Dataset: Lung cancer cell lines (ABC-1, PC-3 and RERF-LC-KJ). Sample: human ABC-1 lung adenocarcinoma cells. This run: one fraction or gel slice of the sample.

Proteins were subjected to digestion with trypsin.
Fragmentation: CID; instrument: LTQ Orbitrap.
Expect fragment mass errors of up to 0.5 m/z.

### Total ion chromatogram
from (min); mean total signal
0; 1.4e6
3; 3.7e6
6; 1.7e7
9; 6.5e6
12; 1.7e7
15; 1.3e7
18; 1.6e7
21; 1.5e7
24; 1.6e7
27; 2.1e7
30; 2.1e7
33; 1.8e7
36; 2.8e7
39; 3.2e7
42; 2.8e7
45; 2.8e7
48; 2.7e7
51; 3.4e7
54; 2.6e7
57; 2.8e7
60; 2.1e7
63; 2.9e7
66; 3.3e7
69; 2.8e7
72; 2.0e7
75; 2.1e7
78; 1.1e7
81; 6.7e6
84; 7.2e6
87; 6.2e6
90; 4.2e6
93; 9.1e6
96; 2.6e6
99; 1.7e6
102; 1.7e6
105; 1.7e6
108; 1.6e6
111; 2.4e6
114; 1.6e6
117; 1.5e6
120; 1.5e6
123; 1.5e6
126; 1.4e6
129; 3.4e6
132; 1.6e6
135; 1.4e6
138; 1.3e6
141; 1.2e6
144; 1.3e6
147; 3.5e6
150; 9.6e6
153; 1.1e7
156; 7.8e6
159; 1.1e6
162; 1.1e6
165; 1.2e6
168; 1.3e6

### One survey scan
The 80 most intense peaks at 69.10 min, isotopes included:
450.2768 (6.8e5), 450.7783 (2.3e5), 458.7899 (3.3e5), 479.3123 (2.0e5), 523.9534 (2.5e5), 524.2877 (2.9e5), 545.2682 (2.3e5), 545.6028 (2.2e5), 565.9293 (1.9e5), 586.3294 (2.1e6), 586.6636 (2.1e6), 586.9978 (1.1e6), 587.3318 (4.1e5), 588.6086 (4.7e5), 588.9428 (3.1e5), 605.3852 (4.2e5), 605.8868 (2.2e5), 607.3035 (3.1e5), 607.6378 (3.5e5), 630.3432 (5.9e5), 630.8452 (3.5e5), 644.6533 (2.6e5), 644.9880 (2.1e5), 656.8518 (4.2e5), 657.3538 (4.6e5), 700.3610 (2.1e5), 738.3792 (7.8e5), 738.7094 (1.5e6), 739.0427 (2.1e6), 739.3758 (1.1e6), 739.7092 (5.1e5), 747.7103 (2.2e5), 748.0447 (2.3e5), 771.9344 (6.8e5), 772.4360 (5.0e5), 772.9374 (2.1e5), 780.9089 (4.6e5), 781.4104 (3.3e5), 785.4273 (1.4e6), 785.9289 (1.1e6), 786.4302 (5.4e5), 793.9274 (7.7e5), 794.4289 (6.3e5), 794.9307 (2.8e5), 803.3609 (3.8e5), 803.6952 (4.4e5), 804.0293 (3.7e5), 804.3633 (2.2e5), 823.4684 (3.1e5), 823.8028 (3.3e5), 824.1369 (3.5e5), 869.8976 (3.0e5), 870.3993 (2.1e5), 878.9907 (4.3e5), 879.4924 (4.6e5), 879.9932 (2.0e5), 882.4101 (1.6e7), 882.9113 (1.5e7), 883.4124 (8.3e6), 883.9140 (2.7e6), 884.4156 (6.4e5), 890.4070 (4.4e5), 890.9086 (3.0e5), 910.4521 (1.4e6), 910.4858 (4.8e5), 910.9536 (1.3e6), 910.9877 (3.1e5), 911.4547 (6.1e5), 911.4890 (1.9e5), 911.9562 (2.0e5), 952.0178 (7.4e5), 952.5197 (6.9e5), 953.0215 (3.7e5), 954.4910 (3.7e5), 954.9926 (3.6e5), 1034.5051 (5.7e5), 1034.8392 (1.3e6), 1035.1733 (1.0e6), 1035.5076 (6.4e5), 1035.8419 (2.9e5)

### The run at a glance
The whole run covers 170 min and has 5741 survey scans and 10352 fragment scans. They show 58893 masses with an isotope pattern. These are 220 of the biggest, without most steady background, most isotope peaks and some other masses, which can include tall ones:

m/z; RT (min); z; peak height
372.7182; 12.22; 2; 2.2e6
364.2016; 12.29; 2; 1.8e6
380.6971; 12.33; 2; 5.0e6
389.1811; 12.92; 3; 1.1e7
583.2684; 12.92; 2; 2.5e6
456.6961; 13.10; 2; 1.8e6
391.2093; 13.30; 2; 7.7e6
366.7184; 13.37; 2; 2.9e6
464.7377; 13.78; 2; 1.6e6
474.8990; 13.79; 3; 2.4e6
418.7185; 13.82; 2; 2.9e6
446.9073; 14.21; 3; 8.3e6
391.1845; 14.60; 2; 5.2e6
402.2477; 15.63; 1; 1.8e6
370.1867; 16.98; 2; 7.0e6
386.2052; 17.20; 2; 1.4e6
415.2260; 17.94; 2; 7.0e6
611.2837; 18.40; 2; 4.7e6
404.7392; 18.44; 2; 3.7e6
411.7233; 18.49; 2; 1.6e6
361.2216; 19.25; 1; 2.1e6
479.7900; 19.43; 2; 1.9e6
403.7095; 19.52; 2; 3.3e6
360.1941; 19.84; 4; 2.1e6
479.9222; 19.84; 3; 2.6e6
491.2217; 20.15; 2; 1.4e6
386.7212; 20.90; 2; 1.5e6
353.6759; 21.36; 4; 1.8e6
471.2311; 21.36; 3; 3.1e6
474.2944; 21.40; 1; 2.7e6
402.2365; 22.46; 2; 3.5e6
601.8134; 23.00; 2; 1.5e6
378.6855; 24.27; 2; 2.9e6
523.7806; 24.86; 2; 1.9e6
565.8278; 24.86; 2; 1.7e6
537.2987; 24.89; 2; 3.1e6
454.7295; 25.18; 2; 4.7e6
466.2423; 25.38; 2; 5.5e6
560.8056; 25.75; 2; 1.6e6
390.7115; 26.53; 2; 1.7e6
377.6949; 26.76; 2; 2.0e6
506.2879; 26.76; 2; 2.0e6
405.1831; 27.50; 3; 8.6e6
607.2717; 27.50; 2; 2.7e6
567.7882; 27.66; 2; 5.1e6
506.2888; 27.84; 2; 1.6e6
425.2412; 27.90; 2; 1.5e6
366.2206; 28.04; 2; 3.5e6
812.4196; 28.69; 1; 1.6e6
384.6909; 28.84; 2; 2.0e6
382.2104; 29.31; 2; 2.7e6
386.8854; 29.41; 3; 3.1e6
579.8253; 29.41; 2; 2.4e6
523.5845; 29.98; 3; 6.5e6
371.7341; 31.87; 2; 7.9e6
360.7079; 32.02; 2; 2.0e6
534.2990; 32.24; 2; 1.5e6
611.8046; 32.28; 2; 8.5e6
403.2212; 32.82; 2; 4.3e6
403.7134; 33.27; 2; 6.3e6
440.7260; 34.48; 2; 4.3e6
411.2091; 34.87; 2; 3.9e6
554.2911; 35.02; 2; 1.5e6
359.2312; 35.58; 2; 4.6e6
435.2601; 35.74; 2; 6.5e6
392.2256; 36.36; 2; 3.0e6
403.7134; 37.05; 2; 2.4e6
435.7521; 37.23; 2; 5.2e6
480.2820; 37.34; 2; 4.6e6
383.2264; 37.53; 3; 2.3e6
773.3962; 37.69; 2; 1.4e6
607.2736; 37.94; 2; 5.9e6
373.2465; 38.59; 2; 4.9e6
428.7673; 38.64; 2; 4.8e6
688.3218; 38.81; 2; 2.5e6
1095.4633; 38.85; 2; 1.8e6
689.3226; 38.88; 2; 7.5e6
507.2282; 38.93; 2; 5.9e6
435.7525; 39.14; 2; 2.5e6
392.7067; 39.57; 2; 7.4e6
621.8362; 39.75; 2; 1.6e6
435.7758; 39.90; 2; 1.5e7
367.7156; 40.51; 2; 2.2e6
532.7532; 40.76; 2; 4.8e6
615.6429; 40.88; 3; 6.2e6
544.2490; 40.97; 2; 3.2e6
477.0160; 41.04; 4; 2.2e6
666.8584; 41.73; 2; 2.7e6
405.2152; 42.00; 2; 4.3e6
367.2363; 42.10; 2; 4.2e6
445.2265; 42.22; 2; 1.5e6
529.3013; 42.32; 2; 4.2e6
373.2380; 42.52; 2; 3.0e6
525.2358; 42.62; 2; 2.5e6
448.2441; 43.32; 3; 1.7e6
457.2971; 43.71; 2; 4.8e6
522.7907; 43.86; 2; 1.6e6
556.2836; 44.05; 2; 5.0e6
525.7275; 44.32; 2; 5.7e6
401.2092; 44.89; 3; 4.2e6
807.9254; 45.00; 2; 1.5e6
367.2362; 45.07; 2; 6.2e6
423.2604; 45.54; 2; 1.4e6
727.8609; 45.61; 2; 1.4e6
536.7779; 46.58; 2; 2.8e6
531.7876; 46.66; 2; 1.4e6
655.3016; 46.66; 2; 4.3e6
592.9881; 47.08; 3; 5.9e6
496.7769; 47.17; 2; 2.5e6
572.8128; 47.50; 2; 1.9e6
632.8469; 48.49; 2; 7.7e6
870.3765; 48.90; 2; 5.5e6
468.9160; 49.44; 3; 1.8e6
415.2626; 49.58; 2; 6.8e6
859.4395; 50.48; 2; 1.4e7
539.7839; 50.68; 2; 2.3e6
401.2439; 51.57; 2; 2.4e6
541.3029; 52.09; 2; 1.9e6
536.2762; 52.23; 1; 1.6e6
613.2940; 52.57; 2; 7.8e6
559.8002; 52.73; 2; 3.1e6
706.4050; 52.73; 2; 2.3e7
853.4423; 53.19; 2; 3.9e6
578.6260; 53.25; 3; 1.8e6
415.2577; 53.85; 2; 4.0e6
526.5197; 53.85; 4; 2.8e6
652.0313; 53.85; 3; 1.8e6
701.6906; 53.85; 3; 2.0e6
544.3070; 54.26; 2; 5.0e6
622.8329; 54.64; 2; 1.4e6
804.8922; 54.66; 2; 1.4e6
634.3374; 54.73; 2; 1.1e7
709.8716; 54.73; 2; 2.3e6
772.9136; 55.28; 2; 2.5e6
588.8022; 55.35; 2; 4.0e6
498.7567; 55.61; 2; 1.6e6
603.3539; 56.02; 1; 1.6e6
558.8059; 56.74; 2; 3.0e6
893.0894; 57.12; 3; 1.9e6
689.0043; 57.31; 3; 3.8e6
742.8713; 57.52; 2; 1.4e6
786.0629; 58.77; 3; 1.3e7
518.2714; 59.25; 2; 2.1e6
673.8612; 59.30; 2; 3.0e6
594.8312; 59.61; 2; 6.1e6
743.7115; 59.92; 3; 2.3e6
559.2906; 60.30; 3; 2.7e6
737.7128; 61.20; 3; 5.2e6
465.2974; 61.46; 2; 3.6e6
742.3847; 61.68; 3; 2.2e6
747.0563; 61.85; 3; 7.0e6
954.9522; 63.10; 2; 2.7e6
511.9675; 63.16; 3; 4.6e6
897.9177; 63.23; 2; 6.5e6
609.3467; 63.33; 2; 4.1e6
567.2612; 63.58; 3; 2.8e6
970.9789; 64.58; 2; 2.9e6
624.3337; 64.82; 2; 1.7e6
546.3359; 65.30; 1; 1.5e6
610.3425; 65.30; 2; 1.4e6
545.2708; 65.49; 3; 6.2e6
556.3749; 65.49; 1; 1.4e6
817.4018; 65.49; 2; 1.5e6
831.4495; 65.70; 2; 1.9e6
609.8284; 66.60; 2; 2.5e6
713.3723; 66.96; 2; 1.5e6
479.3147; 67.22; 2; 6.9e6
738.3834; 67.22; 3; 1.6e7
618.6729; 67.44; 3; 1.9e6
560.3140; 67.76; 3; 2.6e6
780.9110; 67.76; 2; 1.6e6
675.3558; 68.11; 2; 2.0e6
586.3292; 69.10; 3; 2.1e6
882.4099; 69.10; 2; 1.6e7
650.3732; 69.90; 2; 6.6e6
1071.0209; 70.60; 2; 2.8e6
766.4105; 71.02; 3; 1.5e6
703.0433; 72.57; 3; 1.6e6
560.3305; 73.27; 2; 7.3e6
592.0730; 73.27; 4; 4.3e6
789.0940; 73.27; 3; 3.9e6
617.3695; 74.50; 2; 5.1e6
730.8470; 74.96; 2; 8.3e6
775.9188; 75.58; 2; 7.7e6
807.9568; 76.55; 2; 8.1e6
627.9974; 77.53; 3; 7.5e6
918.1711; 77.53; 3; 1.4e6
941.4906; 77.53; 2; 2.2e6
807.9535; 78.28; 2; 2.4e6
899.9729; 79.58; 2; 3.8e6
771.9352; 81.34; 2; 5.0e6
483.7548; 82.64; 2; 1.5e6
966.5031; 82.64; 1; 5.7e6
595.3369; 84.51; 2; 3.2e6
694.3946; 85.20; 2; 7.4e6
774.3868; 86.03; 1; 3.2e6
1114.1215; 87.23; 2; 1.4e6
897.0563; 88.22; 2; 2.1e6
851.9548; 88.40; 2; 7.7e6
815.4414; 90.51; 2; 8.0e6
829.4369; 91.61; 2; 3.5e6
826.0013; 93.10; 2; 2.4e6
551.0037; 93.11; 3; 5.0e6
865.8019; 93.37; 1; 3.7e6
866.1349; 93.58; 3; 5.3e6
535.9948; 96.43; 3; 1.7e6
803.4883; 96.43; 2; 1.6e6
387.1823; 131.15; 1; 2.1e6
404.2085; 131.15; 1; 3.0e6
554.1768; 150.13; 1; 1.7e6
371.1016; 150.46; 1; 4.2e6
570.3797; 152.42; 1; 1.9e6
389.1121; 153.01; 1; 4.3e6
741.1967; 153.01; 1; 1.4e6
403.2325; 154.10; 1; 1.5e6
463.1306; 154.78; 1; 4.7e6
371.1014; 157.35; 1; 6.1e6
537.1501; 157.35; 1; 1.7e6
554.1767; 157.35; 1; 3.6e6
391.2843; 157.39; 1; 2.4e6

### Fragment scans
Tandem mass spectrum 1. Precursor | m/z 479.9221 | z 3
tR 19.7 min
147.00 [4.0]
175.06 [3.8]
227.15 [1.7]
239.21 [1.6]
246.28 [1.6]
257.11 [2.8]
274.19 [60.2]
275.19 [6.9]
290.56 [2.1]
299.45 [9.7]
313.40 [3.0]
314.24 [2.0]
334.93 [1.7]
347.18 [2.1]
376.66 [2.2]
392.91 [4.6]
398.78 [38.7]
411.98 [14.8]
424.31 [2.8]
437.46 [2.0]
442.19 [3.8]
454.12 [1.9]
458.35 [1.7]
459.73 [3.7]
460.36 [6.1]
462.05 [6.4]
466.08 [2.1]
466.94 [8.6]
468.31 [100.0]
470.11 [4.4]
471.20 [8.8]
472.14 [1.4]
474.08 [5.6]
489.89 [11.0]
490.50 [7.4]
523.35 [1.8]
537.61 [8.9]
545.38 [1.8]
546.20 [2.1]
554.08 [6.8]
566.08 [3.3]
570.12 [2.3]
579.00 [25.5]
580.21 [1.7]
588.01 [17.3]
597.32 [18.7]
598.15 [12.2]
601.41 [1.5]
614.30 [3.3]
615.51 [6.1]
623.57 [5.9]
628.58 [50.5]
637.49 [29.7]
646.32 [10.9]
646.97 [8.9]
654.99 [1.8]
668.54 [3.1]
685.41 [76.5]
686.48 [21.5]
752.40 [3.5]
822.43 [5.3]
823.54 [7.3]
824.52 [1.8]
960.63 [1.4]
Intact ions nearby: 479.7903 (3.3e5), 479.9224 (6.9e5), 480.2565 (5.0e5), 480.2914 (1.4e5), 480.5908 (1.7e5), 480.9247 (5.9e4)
First choice: EDSQRPGAHLTVK
Chance of being right: 0.99
Next best: n/a
Protein: Heterogeneous nuclear ribonucleoprotein A1 (HNRNPA1, P09651) (or a close relative)
Peak identities:
ion	m/z
y11^3	398.78
b12-H2O^2	637.49
y5 or y11^2	597.32
b11-H2O^2	588.01
y8^2	411.98
b9^2 or y9^2	489.89
b12^2	646.32
y5^2	299.45
y10^2	554.08
p-H2O^3	474.08
y8	822.43
b7-H2O	752.40
y6	668.54
y3	347.18

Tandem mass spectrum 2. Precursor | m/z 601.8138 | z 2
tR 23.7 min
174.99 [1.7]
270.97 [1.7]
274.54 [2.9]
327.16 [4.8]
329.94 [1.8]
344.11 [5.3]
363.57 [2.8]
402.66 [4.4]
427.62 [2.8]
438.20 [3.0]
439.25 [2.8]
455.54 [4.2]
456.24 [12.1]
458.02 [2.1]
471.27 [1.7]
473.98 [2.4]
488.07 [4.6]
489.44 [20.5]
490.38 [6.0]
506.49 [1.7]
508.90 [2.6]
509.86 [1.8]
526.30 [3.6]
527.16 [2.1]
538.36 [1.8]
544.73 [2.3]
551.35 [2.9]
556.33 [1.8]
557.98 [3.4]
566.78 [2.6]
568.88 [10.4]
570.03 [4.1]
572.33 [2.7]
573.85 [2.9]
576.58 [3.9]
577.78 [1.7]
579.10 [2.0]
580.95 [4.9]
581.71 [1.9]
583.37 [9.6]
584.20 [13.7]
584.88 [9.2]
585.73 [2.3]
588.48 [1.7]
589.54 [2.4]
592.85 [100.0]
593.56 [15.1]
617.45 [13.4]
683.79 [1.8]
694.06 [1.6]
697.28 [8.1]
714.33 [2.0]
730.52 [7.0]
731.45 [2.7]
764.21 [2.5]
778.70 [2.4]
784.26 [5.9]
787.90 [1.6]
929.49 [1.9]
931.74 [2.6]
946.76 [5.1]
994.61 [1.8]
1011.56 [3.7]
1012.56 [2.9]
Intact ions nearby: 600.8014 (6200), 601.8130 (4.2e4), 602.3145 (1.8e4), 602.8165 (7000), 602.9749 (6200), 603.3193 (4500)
First choice: QQSELQSQVR
Chance of being right: 0.99
Next best: n/a
Protein: LIM and SH3 domain protein 1 (LASP1, Q14847)
Peak identities:
ion	m/z
p-H2O^2	592.85
y4	489.44
y5	617.45
b4-NH3	456.24
b6-NH3	697.28
y6	730.52
y4 isotope	490.38
y8	946.76
b3-NH3	327.16
b9-NH3	1011.56
b9-NH3 isotope	1012.56
y6 isotope	731.45
y8^2	473.98
b6	714.33

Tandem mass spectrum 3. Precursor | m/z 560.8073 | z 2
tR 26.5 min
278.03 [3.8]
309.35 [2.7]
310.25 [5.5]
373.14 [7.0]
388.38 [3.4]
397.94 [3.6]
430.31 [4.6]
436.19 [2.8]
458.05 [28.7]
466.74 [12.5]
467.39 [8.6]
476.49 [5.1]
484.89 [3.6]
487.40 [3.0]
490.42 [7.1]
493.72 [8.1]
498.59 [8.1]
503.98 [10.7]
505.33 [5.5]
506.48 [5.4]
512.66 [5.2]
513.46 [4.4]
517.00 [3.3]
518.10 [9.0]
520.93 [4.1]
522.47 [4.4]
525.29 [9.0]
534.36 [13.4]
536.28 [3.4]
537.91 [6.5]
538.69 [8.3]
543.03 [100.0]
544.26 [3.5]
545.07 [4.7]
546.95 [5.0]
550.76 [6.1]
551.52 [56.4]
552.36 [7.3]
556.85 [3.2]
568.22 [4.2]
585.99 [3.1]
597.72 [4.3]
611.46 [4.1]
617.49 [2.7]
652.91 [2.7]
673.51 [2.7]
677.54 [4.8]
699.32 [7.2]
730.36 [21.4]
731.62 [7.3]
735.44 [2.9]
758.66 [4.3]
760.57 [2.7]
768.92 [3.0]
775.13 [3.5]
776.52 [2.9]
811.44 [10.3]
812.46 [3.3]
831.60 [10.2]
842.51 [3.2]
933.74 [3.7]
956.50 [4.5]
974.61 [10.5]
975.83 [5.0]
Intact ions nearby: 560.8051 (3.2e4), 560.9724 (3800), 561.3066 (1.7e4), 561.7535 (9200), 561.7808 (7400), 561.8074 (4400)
First choice: STTTGHLIYK
Chance of being right: 0.99
Next best: n/a
Protein: Elongation factor 1-alpha 1 (EEF1A1, P68104) (or a close relative)
Peak identities:
ion	m/z
p-H2O^2	551.52
y8-H2O^2	458.05
y6	730.36
y8^2	466.74
b9	974.61
b8	811.44
y7	831.60
b4-H2O	373.14
y2	310.25
b5-H2O	430.31
b9-H2O	956.50
y4	536.28
b8 isotope	812.46
y5	673.51

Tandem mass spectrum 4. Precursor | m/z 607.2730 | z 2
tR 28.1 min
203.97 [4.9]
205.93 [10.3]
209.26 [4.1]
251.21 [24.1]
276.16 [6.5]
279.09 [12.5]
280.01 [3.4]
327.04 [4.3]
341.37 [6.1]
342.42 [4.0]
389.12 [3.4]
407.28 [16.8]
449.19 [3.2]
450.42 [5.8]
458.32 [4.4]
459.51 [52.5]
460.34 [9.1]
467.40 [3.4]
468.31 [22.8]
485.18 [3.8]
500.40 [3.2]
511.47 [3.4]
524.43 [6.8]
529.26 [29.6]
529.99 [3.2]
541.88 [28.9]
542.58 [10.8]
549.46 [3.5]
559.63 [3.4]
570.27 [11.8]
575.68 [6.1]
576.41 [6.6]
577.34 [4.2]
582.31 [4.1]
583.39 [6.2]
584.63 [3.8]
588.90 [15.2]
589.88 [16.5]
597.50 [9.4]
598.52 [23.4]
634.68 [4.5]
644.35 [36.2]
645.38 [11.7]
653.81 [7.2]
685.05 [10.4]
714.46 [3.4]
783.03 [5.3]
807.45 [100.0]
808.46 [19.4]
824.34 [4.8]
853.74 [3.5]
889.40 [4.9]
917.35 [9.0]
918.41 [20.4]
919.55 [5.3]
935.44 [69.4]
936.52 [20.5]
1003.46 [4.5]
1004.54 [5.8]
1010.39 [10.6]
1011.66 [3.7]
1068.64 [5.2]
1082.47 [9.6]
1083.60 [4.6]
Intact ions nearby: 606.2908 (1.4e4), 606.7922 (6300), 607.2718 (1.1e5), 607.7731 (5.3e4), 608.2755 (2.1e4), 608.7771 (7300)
First choice: MFQYDSTHGK
Chance of being right: 0.99
Next best: n/a
Protein: Glyceraldehyde-3-phosphate dehydrogenase (GAPDH, P04406)
Peak identities:
ion	m/z
y7	807.45
y8	935.44
y8-H2O^2	459.51
y6	644.35
y5	529.26
y9^2	541.88
a2	251.21
p-H2O^2	598.52
y8^2	468.31
y8 isotope	936.52
y8-NH3	918.41
y7 isotope	808.46
b3	407.28
b2	279.09
b4	570.27
y6 isotope	645.38
b8	1010.39
y9	1082.47
y8-H2O	917.35
y8-NH3 isotope	919.55
y9 isotope	1083.60
b3-H2O	389.12

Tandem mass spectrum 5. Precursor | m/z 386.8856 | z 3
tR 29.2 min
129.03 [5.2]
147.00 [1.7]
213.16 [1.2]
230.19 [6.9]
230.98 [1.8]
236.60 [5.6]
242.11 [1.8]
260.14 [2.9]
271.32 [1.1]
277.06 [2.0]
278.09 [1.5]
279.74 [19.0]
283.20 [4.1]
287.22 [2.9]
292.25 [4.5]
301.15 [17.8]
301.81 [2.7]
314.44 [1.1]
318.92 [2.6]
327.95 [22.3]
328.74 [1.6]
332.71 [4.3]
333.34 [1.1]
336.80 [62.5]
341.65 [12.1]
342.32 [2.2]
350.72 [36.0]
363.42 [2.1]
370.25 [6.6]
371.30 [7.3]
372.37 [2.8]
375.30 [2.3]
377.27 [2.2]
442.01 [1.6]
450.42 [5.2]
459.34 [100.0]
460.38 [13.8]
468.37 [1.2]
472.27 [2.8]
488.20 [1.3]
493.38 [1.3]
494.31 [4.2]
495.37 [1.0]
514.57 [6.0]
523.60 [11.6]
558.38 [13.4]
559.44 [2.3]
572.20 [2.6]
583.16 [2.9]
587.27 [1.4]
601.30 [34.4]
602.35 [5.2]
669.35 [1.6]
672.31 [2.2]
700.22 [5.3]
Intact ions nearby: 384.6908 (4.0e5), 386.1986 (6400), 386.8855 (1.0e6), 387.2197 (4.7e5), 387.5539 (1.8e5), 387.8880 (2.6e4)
First choice: LKDDEVAQLK
Chance of being right: 0.99
Next best: n/a
Protein: L-lactate dehydrogenase B chain (LDHB, P07195)
Peak identities:
ion	m/z
y4	459.34
b6^2	350.72
b5	601.30
y5^2	279.74
b5^2	301.15
y4 isotope	460.38
y5	558.38
b6-H2O^2	341.65
y9^2	523.60
y3-H2O	370.25
b6	700.22
b5 isotope	602.35
y2	260.14
b4	472.27
y5 isotope	559.44

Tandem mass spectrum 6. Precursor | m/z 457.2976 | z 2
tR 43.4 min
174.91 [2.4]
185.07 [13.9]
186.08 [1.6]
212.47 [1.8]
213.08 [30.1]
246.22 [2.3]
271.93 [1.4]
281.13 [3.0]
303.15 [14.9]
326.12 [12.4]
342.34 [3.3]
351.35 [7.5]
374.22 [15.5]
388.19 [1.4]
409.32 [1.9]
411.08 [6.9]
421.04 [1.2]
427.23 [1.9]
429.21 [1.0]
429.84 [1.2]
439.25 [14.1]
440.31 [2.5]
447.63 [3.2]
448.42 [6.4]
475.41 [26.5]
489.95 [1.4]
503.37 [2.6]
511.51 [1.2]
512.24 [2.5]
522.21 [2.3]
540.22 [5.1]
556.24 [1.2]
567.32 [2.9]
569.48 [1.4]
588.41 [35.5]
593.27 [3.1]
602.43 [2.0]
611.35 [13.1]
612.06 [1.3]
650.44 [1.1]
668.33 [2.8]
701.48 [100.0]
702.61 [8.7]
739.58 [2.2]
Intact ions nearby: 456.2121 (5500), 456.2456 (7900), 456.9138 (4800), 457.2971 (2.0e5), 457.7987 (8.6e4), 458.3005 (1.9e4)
First choice: LVIITAGAR
Chance of being right: 0.99
Next best: n/a
Protein: L-lactate dehydrogenase A chain (LDHA, P00338) (or a close relative)
Peak identities:
ion	m/z
y7	701.48
y6	588.41
b2	213.08
y5	475.41
y4	374.22
y3	303.15
b4	439.25
a2	185.07
b6	611.35
b3	326.12
y7 isotope	702.61
y7^2	351.35
p-H2O^2	448.42
b5	540.22
b6-H2O	593.27
b7	668.33
a5	512.24
b4 isotope	440.31
y1	174.91
y2	246.22
b5-H2O	522.21
b8	739.58

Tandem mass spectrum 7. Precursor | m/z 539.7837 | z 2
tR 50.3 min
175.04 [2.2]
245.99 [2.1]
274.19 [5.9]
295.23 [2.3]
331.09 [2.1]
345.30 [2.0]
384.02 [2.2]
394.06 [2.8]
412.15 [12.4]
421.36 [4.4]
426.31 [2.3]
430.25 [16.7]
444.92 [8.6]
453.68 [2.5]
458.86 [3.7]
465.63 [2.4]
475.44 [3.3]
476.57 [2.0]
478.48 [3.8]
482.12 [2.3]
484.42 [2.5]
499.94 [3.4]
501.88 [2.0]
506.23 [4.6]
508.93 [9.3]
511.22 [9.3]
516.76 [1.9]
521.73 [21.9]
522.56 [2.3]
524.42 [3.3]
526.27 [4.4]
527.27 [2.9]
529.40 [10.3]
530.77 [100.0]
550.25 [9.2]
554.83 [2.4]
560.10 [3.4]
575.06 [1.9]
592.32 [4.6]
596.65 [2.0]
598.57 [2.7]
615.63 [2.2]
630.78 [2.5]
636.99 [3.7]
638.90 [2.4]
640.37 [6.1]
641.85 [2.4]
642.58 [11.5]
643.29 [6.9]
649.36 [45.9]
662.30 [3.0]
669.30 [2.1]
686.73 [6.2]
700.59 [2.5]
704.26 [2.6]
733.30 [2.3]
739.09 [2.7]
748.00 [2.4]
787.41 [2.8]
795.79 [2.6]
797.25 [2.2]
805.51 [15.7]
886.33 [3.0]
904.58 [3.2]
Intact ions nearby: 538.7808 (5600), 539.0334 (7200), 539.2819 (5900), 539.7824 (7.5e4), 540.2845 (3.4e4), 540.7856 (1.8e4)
First choice: DGTGVVEFVR
Chance of being right: 0.99
Next best: n/a
Protein: Serine/arginine-rich splicing factor 1 (SRSF1, Q07955)
Peak identities:
ion	m/z
p-H2O^2	530.77
y5	649.36
b5	430.25
y7 or b8	805.51
b5-H2O	412.15
b6	529.40
b6-H2O	511.22
y4	550.25
y8-H2O^2	444.92
b7-H2O	640.37
y3	421.36
b9	904.58
y1	175.04
b4	331.09

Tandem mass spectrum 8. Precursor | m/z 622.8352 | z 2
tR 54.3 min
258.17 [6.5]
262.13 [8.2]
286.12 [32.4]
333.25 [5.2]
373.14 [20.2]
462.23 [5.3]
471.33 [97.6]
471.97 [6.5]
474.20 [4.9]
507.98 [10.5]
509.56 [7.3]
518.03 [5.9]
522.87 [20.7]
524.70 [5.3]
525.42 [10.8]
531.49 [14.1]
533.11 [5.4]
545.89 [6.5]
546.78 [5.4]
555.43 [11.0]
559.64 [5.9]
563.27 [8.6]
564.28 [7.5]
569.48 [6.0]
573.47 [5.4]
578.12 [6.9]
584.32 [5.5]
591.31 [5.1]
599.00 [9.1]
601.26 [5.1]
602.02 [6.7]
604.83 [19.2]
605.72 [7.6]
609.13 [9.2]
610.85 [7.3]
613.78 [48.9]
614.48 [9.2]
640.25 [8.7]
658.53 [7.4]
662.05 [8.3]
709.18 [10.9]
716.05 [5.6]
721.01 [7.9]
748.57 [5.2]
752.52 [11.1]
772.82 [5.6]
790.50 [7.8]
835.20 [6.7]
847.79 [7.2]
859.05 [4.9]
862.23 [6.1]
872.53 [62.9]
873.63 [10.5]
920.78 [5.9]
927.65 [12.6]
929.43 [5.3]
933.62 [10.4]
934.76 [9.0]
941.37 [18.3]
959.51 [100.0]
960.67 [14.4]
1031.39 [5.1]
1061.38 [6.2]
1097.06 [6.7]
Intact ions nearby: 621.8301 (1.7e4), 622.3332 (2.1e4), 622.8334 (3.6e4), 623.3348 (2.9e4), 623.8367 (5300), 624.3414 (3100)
First choice: VWSPLVTEEGK
Chance of being right: 0.99
Next best: n/a
Protein: PDZ and LIM domain protein 1 (PDLIM1, O00151)
Peak identities:
ion	m/z
y9	959.51
y9-H2O^2	471.33
y8	872.53
p-H2O^2	613.78
b2	286.12
b3	373.14
y9 isotope	960.67
y8 isotope	873.63
y5	563.27
a2	258.17
y10^2	573.47
y4	462.23
y3	333.25

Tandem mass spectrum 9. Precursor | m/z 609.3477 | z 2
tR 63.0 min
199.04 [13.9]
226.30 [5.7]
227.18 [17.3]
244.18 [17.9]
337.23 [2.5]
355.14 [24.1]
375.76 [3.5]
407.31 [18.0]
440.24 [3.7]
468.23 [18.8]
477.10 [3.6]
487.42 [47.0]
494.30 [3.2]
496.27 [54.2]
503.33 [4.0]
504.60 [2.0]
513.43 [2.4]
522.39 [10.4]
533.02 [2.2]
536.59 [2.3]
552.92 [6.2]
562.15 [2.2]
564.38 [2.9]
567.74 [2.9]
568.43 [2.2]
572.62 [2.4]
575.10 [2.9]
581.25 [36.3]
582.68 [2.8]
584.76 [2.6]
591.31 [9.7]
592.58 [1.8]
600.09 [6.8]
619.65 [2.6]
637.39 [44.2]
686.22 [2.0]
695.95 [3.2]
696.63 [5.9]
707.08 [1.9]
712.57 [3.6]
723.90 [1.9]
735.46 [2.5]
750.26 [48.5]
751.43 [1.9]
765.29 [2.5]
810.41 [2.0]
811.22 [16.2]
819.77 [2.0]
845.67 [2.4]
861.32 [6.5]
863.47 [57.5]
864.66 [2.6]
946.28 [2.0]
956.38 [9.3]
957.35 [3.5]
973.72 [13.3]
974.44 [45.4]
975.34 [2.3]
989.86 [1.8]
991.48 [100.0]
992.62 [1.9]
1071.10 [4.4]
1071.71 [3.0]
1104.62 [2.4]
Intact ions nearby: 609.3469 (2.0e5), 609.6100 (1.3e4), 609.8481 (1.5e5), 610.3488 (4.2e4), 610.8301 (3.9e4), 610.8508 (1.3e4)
First choice: IIQLLDDYPK
Chance of being right: 0.99
Next best: n/a
Protein: Large ribosomal subunit protein uL10 (RPLP0, P05388) (or a close relative)
Peak identities:
ion	m/z
y8	991.48
y7	863.47
y8^2	496.27
y6	750.26
y8-H2O^2	487.42
b8	974.44
y5	637.39
b5	581.25
b3	355.14
b4	468.23
y3	407.31
y2	244.18
b2	227.18
b7	811.22
a2	199.04
y4	522.39
b8-H2O	956.38
y9^2	552.92
a4	440.24
y6^2	375.76
b9	1071.71
b5-NH3	564.38
y7 isotope	864.66
b3-H2O	337.23
y9	1104.62
b8 isotope	975.34
y6 isotope	751.43
y8 isotope	992.62

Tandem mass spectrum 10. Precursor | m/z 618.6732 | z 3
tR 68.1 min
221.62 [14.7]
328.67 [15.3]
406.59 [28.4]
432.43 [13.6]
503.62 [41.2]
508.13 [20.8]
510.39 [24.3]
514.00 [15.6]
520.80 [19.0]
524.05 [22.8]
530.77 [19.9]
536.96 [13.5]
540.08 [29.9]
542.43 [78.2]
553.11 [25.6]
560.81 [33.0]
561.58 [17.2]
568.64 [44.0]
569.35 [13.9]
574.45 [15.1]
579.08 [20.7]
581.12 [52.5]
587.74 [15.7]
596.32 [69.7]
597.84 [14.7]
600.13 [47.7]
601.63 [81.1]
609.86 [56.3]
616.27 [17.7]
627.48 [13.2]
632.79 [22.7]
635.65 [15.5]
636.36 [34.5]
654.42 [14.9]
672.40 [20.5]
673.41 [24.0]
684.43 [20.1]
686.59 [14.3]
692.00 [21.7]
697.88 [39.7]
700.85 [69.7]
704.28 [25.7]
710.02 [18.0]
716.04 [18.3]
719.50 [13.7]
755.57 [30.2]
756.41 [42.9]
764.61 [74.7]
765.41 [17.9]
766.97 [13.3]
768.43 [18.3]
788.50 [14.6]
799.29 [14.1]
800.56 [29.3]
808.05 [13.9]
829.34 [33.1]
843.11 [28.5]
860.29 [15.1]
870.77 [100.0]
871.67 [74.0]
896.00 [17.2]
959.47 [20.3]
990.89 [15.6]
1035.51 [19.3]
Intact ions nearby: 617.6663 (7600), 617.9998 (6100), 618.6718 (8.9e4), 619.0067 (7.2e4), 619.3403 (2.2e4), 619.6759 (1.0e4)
First choice: IGGVQQDTILAEGLHFR
Chance of being right: 0.98
Next best: n/a
Protein: Prohibitin-2 (PHB2, Q99623)
Peak identities:
ion	m/z
y16^2	870.77
y13^2	764.61
y12^2	700.85
y16^3	581.12
y11^2	636.36
y7	829.34
y10^2	579.08
b8	799.29
b15^2	766.97

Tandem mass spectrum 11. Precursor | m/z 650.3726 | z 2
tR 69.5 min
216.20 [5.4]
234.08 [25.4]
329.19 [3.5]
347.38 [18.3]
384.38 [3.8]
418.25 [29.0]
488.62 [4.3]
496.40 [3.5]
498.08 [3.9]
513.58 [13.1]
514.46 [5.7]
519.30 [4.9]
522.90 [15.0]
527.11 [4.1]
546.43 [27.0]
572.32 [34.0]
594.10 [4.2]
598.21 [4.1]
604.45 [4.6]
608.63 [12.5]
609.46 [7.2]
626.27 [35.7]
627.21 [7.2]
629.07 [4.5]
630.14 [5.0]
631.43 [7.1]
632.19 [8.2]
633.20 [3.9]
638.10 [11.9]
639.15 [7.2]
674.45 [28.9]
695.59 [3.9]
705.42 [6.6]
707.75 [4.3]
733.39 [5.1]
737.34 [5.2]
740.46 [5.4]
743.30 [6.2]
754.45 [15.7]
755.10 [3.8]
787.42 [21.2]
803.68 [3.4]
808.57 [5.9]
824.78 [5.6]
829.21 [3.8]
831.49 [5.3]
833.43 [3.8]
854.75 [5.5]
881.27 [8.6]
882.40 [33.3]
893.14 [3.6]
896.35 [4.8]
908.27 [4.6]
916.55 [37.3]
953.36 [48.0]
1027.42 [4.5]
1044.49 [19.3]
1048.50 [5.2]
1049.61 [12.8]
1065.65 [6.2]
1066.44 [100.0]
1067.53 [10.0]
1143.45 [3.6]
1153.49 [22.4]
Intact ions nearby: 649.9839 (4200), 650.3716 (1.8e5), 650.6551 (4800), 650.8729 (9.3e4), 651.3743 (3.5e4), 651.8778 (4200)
First choice: GVVQELQQAISK
Chance of being right: 0.99
Next best: n/a
Protein: Elongation factor 1-delta (EEF1D, P29692)
Peak identities:
ion	m/z
b10	1066.44
b9	953.36
y8	916.55
b6	626.27
y10^2	572.32
b8	882.40
y4	418.25
y6	674.45
y5	546.43
y2	234.08
b11	1153.49
y7	787.42
y9	1044.49
y3	347.38
b7	754.45
y9^2	522.90
b10-NH3	1049.61
b10 isotope	1067.53
b6 isotope	627.21
y2-H2O	216.20
b10-H2O	1048.50
b7-NH3	737.34
y9-NH3	1027.42
b4	384.38
y10	1143.45

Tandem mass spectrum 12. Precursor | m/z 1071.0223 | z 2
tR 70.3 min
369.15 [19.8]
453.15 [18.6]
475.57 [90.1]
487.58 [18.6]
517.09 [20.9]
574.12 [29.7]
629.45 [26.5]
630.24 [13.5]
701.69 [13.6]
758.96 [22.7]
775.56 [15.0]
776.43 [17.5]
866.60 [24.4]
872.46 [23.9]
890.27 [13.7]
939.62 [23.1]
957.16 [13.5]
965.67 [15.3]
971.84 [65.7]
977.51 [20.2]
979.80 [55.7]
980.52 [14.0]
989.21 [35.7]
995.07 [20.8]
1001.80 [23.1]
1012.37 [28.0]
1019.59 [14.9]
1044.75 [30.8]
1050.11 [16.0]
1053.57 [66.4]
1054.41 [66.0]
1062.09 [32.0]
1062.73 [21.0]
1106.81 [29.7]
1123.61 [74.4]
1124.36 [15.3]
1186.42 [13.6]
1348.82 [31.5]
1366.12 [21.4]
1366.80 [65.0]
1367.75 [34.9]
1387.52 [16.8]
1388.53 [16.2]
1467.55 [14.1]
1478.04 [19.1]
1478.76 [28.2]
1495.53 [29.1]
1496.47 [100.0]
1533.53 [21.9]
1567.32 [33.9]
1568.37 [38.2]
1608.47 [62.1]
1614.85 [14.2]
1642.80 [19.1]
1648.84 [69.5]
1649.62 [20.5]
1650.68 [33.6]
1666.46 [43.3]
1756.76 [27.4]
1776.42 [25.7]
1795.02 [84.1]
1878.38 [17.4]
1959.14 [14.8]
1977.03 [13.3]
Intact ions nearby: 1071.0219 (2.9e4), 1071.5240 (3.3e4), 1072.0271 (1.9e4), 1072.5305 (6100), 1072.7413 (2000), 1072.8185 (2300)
First choice: QAWFIENEEQEYVQTVK
Chance of being right: 0.99
Next best: n/a
Protein: Annexin A1 (ANXA1, P04083)
Peak identities:
ion	m/z
y9	1123.61
y15^2	971.84
y11	1366.80
y13	1608.47
b13	1666.46
b12 isotope	1568.37
y11 isotope	1367.75
b12	1567.32
p-H2O^2	1062.09
y5	574.12
y12	1495.53
b3-NH3	369.15
b11-NH3	1387.52
b11-NH3 isotope	1388.53

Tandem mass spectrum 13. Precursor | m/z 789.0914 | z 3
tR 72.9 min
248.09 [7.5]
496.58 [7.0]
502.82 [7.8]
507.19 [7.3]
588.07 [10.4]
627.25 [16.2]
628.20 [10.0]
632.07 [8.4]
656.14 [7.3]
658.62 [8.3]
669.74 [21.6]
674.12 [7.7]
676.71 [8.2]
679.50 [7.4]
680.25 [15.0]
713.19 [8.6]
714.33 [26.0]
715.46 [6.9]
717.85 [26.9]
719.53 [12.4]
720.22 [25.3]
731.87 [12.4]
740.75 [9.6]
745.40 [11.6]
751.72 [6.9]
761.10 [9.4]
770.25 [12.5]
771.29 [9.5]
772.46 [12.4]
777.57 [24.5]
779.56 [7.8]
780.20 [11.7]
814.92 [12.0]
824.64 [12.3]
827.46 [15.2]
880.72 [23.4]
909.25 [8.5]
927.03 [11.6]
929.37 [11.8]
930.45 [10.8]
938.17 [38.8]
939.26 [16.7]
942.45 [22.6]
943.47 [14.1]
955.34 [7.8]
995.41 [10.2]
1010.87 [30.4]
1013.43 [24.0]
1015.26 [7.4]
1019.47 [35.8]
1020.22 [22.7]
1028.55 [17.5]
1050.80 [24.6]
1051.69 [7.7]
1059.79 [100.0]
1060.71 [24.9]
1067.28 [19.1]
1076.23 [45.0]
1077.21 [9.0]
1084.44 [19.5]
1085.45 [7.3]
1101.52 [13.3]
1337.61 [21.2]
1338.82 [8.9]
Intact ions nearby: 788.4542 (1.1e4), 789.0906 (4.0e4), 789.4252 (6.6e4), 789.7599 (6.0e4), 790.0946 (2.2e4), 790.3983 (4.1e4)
First choice: LTLYDIAHTPGVAADLSHIETK
Chance of being right: 0.99
Next best: n/a
Protein: Malate dehydrogenase, mitochondrial (MDH2, P40926)
Peak identities:
ion	m/z
b20^2	1059.79
y20^2	1076.23
y18^2	938.17
y19^2	1019.47
y20^3	717.85
y6	714.33
y14^2	720.22
y9	1013.43
y17^2	880.72
y8	942.45
y13^2	669.74
y13	1337.61
y10	1084.44
b9	1028.55
y5	627.25
y7	827.46
y19^3	680.25
y8 isotope	943.47
b15^2	770.25
b7-H2O	772.46
y16-H2O^2	814.92
y9-H2O or b19^2	995.41
b13^2	676.71
y15-H2O^2	779.56
y2	248.09
y10 isotope	1085.45
y9^2	507.19
y21^3	751.72
y6 isotope	715.46

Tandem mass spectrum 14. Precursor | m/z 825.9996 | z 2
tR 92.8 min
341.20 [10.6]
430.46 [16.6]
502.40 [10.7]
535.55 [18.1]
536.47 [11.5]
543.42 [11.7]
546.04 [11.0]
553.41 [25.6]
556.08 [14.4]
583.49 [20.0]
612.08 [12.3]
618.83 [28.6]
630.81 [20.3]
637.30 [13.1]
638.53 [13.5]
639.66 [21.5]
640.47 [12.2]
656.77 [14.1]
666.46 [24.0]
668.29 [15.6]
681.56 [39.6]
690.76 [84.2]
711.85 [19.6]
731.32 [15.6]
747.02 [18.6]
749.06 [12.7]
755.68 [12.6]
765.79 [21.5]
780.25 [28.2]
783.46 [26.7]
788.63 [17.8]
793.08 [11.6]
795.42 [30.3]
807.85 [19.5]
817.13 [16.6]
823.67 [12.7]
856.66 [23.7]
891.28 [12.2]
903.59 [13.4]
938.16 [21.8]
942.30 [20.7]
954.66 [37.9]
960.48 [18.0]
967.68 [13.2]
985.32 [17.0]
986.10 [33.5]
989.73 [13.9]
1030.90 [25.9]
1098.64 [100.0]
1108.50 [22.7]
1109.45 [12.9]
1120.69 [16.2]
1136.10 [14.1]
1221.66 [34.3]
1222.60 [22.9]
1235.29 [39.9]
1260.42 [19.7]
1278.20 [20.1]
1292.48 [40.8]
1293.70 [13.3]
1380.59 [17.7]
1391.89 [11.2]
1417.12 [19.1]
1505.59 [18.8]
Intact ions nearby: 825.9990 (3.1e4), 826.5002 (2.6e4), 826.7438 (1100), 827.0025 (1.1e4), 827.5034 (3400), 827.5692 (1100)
First choice: SALSGHLETVILGLLK
Chance of being right: 0.99
Next best: n/a
Protein: Annexin A2 (ANXA2, P07355) (or a close relative)
Peak identities:
ion	m/z
y10	1098.64
y13^2	690.76
y12	1292.48
y13-H2O^2	681.56
b12	1221.66
b8	795.42
b6	553.41
b7	666.46
y8	856.66
b12 isotope	1222.60
b11	1108.50
y14^2	747.02
p-H2O^2	817.13
y4	430.46
b11 isotope	1109.45
y7	755.68
y5	543.42
b14	1391.89
b4-H2O	341.20

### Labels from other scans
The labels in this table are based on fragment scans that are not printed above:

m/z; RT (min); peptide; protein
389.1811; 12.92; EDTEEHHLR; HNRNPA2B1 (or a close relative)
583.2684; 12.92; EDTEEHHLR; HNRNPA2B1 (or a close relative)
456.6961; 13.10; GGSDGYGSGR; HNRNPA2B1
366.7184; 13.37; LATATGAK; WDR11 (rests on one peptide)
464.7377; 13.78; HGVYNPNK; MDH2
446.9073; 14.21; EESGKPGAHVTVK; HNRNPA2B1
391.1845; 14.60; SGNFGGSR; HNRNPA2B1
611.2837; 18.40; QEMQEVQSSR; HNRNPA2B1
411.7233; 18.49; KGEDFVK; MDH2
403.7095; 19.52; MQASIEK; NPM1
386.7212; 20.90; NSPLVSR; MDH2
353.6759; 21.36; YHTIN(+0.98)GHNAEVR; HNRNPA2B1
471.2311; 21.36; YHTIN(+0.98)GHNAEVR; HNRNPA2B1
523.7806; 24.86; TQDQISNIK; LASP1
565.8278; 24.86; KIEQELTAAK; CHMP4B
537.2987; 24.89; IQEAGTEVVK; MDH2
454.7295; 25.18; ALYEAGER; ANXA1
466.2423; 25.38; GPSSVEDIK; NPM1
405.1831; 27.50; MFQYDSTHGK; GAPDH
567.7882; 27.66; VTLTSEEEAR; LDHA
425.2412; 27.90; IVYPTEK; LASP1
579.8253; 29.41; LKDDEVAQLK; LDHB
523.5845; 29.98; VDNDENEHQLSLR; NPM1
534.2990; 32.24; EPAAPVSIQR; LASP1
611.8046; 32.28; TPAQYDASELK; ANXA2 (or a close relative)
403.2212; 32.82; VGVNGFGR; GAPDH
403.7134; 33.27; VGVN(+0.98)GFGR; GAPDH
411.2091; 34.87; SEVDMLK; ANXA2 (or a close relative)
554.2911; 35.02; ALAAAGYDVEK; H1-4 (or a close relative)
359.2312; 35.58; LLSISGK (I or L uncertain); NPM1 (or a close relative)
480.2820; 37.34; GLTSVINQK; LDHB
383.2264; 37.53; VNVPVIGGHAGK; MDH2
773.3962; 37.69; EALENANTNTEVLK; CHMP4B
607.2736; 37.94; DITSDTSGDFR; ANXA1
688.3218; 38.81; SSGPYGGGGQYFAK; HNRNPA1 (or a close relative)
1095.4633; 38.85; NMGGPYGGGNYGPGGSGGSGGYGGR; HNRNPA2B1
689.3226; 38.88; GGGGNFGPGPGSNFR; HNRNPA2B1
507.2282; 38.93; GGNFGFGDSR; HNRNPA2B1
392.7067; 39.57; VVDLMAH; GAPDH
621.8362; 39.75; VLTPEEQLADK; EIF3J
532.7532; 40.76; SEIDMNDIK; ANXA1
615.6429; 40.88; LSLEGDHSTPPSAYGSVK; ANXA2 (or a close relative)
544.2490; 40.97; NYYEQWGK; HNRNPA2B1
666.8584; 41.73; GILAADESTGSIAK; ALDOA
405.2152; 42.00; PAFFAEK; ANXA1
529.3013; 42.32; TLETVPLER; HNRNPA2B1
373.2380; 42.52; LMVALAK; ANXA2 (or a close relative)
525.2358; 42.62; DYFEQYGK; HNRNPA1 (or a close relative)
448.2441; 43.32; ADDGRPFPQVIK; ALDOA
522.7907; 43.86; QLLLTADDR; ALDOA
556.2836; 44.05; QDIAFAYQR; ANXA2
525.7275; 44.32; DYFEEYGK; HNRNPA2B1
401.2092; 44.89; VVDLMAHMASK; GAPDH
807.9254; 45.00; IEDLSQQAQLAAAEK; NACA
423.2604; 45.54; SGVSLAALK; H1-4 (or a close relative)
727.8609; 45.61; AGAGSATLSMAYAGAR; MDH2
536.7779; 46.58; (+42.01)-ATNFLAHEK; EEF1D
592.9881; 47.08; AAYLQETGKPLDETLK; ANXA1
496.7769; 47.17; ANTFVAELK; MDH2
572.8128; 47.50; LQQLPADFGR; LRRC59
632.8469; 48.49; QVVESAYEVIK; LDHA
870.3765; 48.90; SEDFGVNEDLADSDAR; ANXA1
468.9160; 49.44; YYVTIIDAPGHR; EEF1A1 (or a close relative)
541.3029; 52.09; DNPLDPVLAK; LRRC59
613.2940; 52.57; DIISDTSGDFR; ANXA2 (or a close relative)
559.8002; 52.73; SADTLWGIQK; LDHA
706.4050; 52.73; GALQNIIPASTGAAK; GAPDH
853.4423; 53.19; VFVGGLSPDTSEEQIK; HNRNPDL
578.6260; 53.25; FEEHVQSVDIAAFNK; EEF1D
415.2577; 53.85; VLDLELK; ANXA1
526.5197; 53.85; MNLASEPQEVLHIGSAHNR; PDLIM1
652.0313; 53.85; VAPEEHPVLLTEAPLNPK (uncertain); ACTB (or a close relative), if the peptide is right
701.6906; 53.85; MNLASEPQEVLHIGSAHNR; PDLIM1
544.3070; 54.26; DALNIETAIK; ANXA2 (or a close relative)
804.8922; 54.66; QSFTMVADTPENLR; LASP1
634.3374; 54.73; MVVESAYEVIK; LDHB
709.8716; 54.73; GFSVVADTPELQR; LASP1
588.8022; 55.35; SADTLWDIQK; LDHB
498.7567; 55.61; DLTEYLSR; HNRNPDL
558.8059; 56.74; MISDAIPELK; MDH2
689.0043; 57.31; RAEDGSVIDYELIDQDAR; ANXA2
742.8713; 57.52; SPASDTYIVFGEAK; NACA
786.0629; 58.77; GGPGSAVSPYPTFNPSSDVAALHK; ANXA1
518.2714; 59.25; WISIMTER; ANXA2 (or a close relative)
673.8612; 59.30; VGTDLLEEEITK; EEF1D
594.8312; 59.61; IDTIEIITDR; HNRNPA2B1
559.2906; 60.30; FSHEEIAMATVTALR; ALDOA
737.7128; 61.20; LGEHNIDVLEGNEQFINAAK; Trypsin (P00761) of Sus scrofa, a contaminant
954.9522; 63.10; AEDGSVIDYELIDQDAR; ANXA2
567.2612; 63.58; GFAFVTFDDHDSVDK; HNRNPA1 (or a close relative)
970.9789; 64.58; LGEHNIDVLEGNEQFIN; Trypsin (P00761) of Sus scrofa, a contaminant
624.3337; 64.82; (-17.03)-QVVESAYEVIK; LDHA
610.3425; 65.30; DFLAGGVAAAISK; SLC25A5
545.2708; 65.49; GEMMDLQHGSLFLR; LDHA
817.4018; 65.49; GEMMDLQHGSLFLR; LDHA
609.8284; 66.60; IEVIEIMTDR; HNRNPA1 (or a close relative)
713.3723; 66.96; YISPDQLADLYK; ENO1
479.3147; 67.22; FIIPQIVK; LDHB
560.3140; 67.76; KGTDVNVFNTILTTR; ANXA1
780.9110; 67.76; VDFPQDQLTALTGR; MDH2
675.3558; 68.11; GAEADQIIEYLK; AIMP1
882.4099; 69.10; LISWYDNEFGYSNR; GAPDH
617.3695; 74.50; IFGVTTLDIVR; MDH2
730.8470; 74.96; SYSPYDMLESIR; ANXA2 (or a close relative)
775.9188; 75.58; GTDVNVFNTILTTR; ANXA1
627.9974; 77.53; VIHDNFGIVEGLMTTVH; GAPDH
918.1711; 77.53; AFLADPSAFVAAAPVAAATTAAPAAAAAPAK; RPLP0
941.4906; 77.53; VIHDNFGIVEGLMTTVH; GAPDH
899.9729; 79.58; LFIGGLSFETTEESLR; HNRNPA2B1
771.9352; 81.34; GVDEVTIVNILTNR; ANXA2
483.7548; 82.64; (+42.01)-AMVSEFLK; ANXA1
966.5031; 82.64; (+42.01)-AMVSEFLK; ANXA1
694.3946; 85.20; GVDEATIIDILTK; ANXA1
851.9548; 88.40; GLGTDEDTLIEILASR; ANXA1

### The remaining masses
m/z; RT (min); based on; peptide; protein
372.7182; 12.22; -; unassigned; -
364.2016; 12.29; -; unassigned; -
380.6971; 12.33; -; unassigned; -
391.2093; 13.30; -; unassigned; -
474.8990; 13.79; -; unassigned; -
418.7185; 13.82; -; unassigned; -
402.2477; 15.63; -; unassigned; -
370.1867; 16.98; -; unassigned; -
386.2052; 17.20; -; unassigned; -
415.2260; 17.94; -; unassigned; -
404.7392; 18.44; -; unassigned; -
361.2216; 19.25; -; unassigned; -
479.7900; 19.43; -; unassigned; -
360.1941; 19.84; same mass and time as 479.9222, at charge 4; EDSQRPGAHLTVK; HNRNPA1 (or a close relative)
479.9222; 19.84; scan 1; EDSQRPGAHLTVK; HNRNPA1 (or a close relative)
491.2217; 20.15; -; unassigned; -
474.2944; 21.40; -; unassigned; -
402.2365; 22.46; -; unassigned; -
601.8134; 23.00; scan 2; QQSELQSQVR; LASP1
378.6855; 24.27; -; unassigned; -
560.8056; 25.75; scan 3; STTTGHLIYK; EEF1A1 (or a close relative)
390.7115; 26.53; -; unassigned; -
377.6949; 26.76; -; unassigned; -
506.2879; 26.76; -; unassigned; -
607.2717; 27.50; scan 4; MFQYDSTHGK; GAPDH
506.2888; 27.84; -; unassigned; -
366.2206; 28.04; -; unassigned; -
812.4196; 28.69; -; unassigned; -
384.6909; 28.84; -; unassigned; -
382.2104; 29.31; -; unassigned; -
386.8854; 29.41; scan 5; LKDDEVAQLK; LDHB
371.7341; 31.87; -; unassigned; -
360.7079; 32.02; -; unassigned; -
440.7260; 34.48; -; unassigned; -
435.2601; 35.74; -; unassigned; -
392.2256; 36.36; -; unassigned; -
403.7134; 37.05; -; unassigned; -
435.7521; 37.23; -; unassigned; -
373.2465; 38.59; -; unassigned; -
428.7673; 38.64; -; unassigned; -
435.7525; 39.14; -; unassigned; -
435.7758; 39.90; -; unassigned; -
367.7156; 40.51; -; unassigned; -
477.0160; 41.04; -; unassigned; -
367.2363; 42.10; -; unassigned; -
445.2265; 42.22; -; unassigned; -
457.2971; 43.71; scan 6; LVIITAGAR; LDHA (or a close relative)
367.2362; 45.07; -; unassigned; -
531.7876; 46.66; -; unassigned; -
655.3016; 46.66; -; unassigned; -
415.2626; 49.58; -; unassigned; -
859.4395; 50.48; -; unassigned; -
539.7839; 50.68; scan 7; DGTGVVEFVR; SRSF1
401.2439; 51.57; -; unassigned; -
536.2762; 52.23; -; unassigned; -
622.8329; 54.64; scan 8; VWSPLVTEEGK; PDLIM1
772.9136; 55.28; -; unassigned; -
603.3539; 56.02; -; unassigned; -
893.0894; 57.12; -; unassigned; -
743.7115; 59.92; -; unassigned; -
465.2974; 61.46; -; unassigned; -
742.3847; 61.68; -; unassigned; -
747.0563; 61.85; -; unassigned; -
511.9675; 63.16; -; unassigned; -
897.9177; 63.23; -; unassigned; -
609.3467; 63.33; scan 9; IIQLLDDYPK; RPLP0 (or a close relative)
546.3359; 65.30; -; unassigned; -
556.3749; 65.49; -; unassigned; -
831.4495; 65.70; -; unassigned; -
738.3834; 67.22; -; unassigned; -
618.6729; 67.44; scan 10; IGGVQQDTILAEGLHFR; PHB2
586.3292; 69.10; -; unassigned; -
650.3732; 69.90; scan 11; GVVQELQQAISK; EEF1D
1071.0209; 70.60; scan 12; QAWFIENEEQEYVQTVK; ANXA1
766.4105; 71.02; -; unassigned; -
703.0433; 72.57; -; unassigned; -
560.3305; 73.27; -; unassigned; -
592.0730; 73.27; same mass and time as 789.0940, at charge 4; LTLYDIAHTPGVAADLSHIETK; MDH2
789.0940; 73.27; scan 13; LTLYDIAHTPGVAADLSHIETK; MDH2
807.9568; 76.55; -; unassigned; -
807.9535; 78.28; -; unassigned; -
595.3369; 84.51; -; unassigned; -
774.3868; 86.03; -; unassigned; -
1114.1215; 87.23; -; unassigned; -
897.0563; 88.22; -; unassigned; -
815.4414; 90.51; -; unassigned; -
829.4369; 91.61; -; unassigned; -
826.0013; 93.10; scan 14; SALSGHLETVILGLLK; ANXA2 (or a close relative)
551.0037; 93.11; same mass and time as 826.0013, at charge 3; SALSGHLETVILGLLK; ANXA2 (or a close relative)
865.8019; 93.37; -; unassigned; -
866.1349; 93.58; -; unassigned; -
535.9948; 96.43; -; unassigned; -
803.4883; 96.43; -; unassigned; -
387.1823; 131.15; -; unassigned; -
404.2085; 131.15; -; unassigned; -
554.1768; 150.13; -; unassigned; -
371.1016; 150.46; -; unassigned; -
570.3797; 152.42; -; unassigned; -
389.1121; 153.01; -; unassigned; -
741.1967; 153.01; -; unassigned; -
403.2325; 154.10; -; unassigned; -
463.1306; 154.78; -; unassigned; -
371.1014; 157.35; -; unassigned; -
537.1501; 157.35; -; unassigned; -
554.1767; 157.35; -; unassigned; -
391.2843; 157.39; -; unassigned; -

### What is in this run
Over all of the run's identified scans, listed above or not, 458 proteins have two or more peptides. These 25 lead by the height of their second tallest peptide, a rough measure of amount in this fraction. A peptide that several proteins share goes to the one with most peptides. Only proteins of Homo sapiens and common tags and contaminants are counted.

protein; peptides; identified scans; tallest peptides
Glyceraldehyde-3-phosphate dehydrogenase (GAPDH, P04406); 37; 133; 2.3e7 1.6e7 8.6e6
Annexin A1 (ANXA1, P04083); 22; 86; 1.3e7 8.9e6 7.7e6
Heterogeneous nuclear ribonucleoproteins A2/B1 (HNRNPA2B1, P22626); 28; 124; 1.1e7 8.3e6 7.6e6
Annexin A2 (ANXA2, P07355); 25; 93; 8.5e6 8.3e6 7.8e6
L-lactate dehydrogenase B chain (LDHB, P07195); 16; 60; 1.1e7 6.9e6 5.8e6
L-lactate dehydrogenase A chain (LDHA, P00338); 20; 54; 7.7e6 6.2e6 5.1e6
Nucleophosmin (NPM1, P06748); 13; 39; 6.5e6 5.8e6 5.5e6
Trypsin (P00761, Sus scrofa), a common contaminant; 8; 19; 8.1e6 5.2e6 2.9e6
Malate dehydrogenase, mitochondrial (MDH2, P40926); 22; 58; 5.1e6 3.9e6 3.1e6
Elongation factor 1-delta (EEF1D, P29692); 14; 26; 6.6e6 3.8e6 3.0e6
Fructose-bisphosphate aldolase A (ALDOA, P04075); 17; 36; 2.7e6 2.7e6 1.7e6
Elongation factor 1-alpha 1 (EEF1A1, P68104) (or a close relative); 11; 25; 3.4e6 2.7e6 1.8e6
Heterogeneous nuclear ribonucleoprotein A1 (HNRNPA1, P09651) (or a close relative); 18; 36; 2.8e6 2.6e6 2.5e6
PDZ and LIM domain protein 1 (PDLIM1, O00151); 19; 30; 2.3e6 2.0e6 1.9e6
LIM and SH3 domain protein 1 (LASP1, Q14847); 13; 28; 2.3e6 1.9e6 1.5e6
Leucine-rich repeat-containing protein 59 (LRRC59, Q96AG4); 11; 17; 2.8e6 1.9e6 1.9e6
Heterogeneous nuclear ribonucleoprotein D-like (HNRNPDL, O14979); 9; 18; 3.9e6 1.6e6 7.1e5
Histone H1.4 (H1-4, P10412); 9; 13; 1.6e6 1.5e6 1.4e6
Charged multivesicular body protein 4b (CHMP4B, Q9H444); 13; 22; 1.7e6 1.4e6 1.4e6
Large ribosomal subunit protein uL10 (RPLP0, P05388); 12; 22; 4.1e6 1.4e6 1.3e6
Nascent polypeptide-associated complex subunit alpha (NACA, Q13765); 4; 16; 1.5e6 1.4e6 8.4e5
Serine/arginine-rich splicing factor 1 (SRSF1, Q07955); 18; 46; 2.3e6 1.3e6 1.3e6
Prohibitin-2 (PHB2, Q99623); 15; 22; 1.9e6 1.2e6 1.0e6
Histone H1.5 (H1-5, P16401); 6; 11; 1.3e6 1.2e6 7.5e5
Eukaryotic translation initiation factor 3 subunit J (EIF3J, O75822); 17; 23; 1.6e6 1.1e6 6.7e5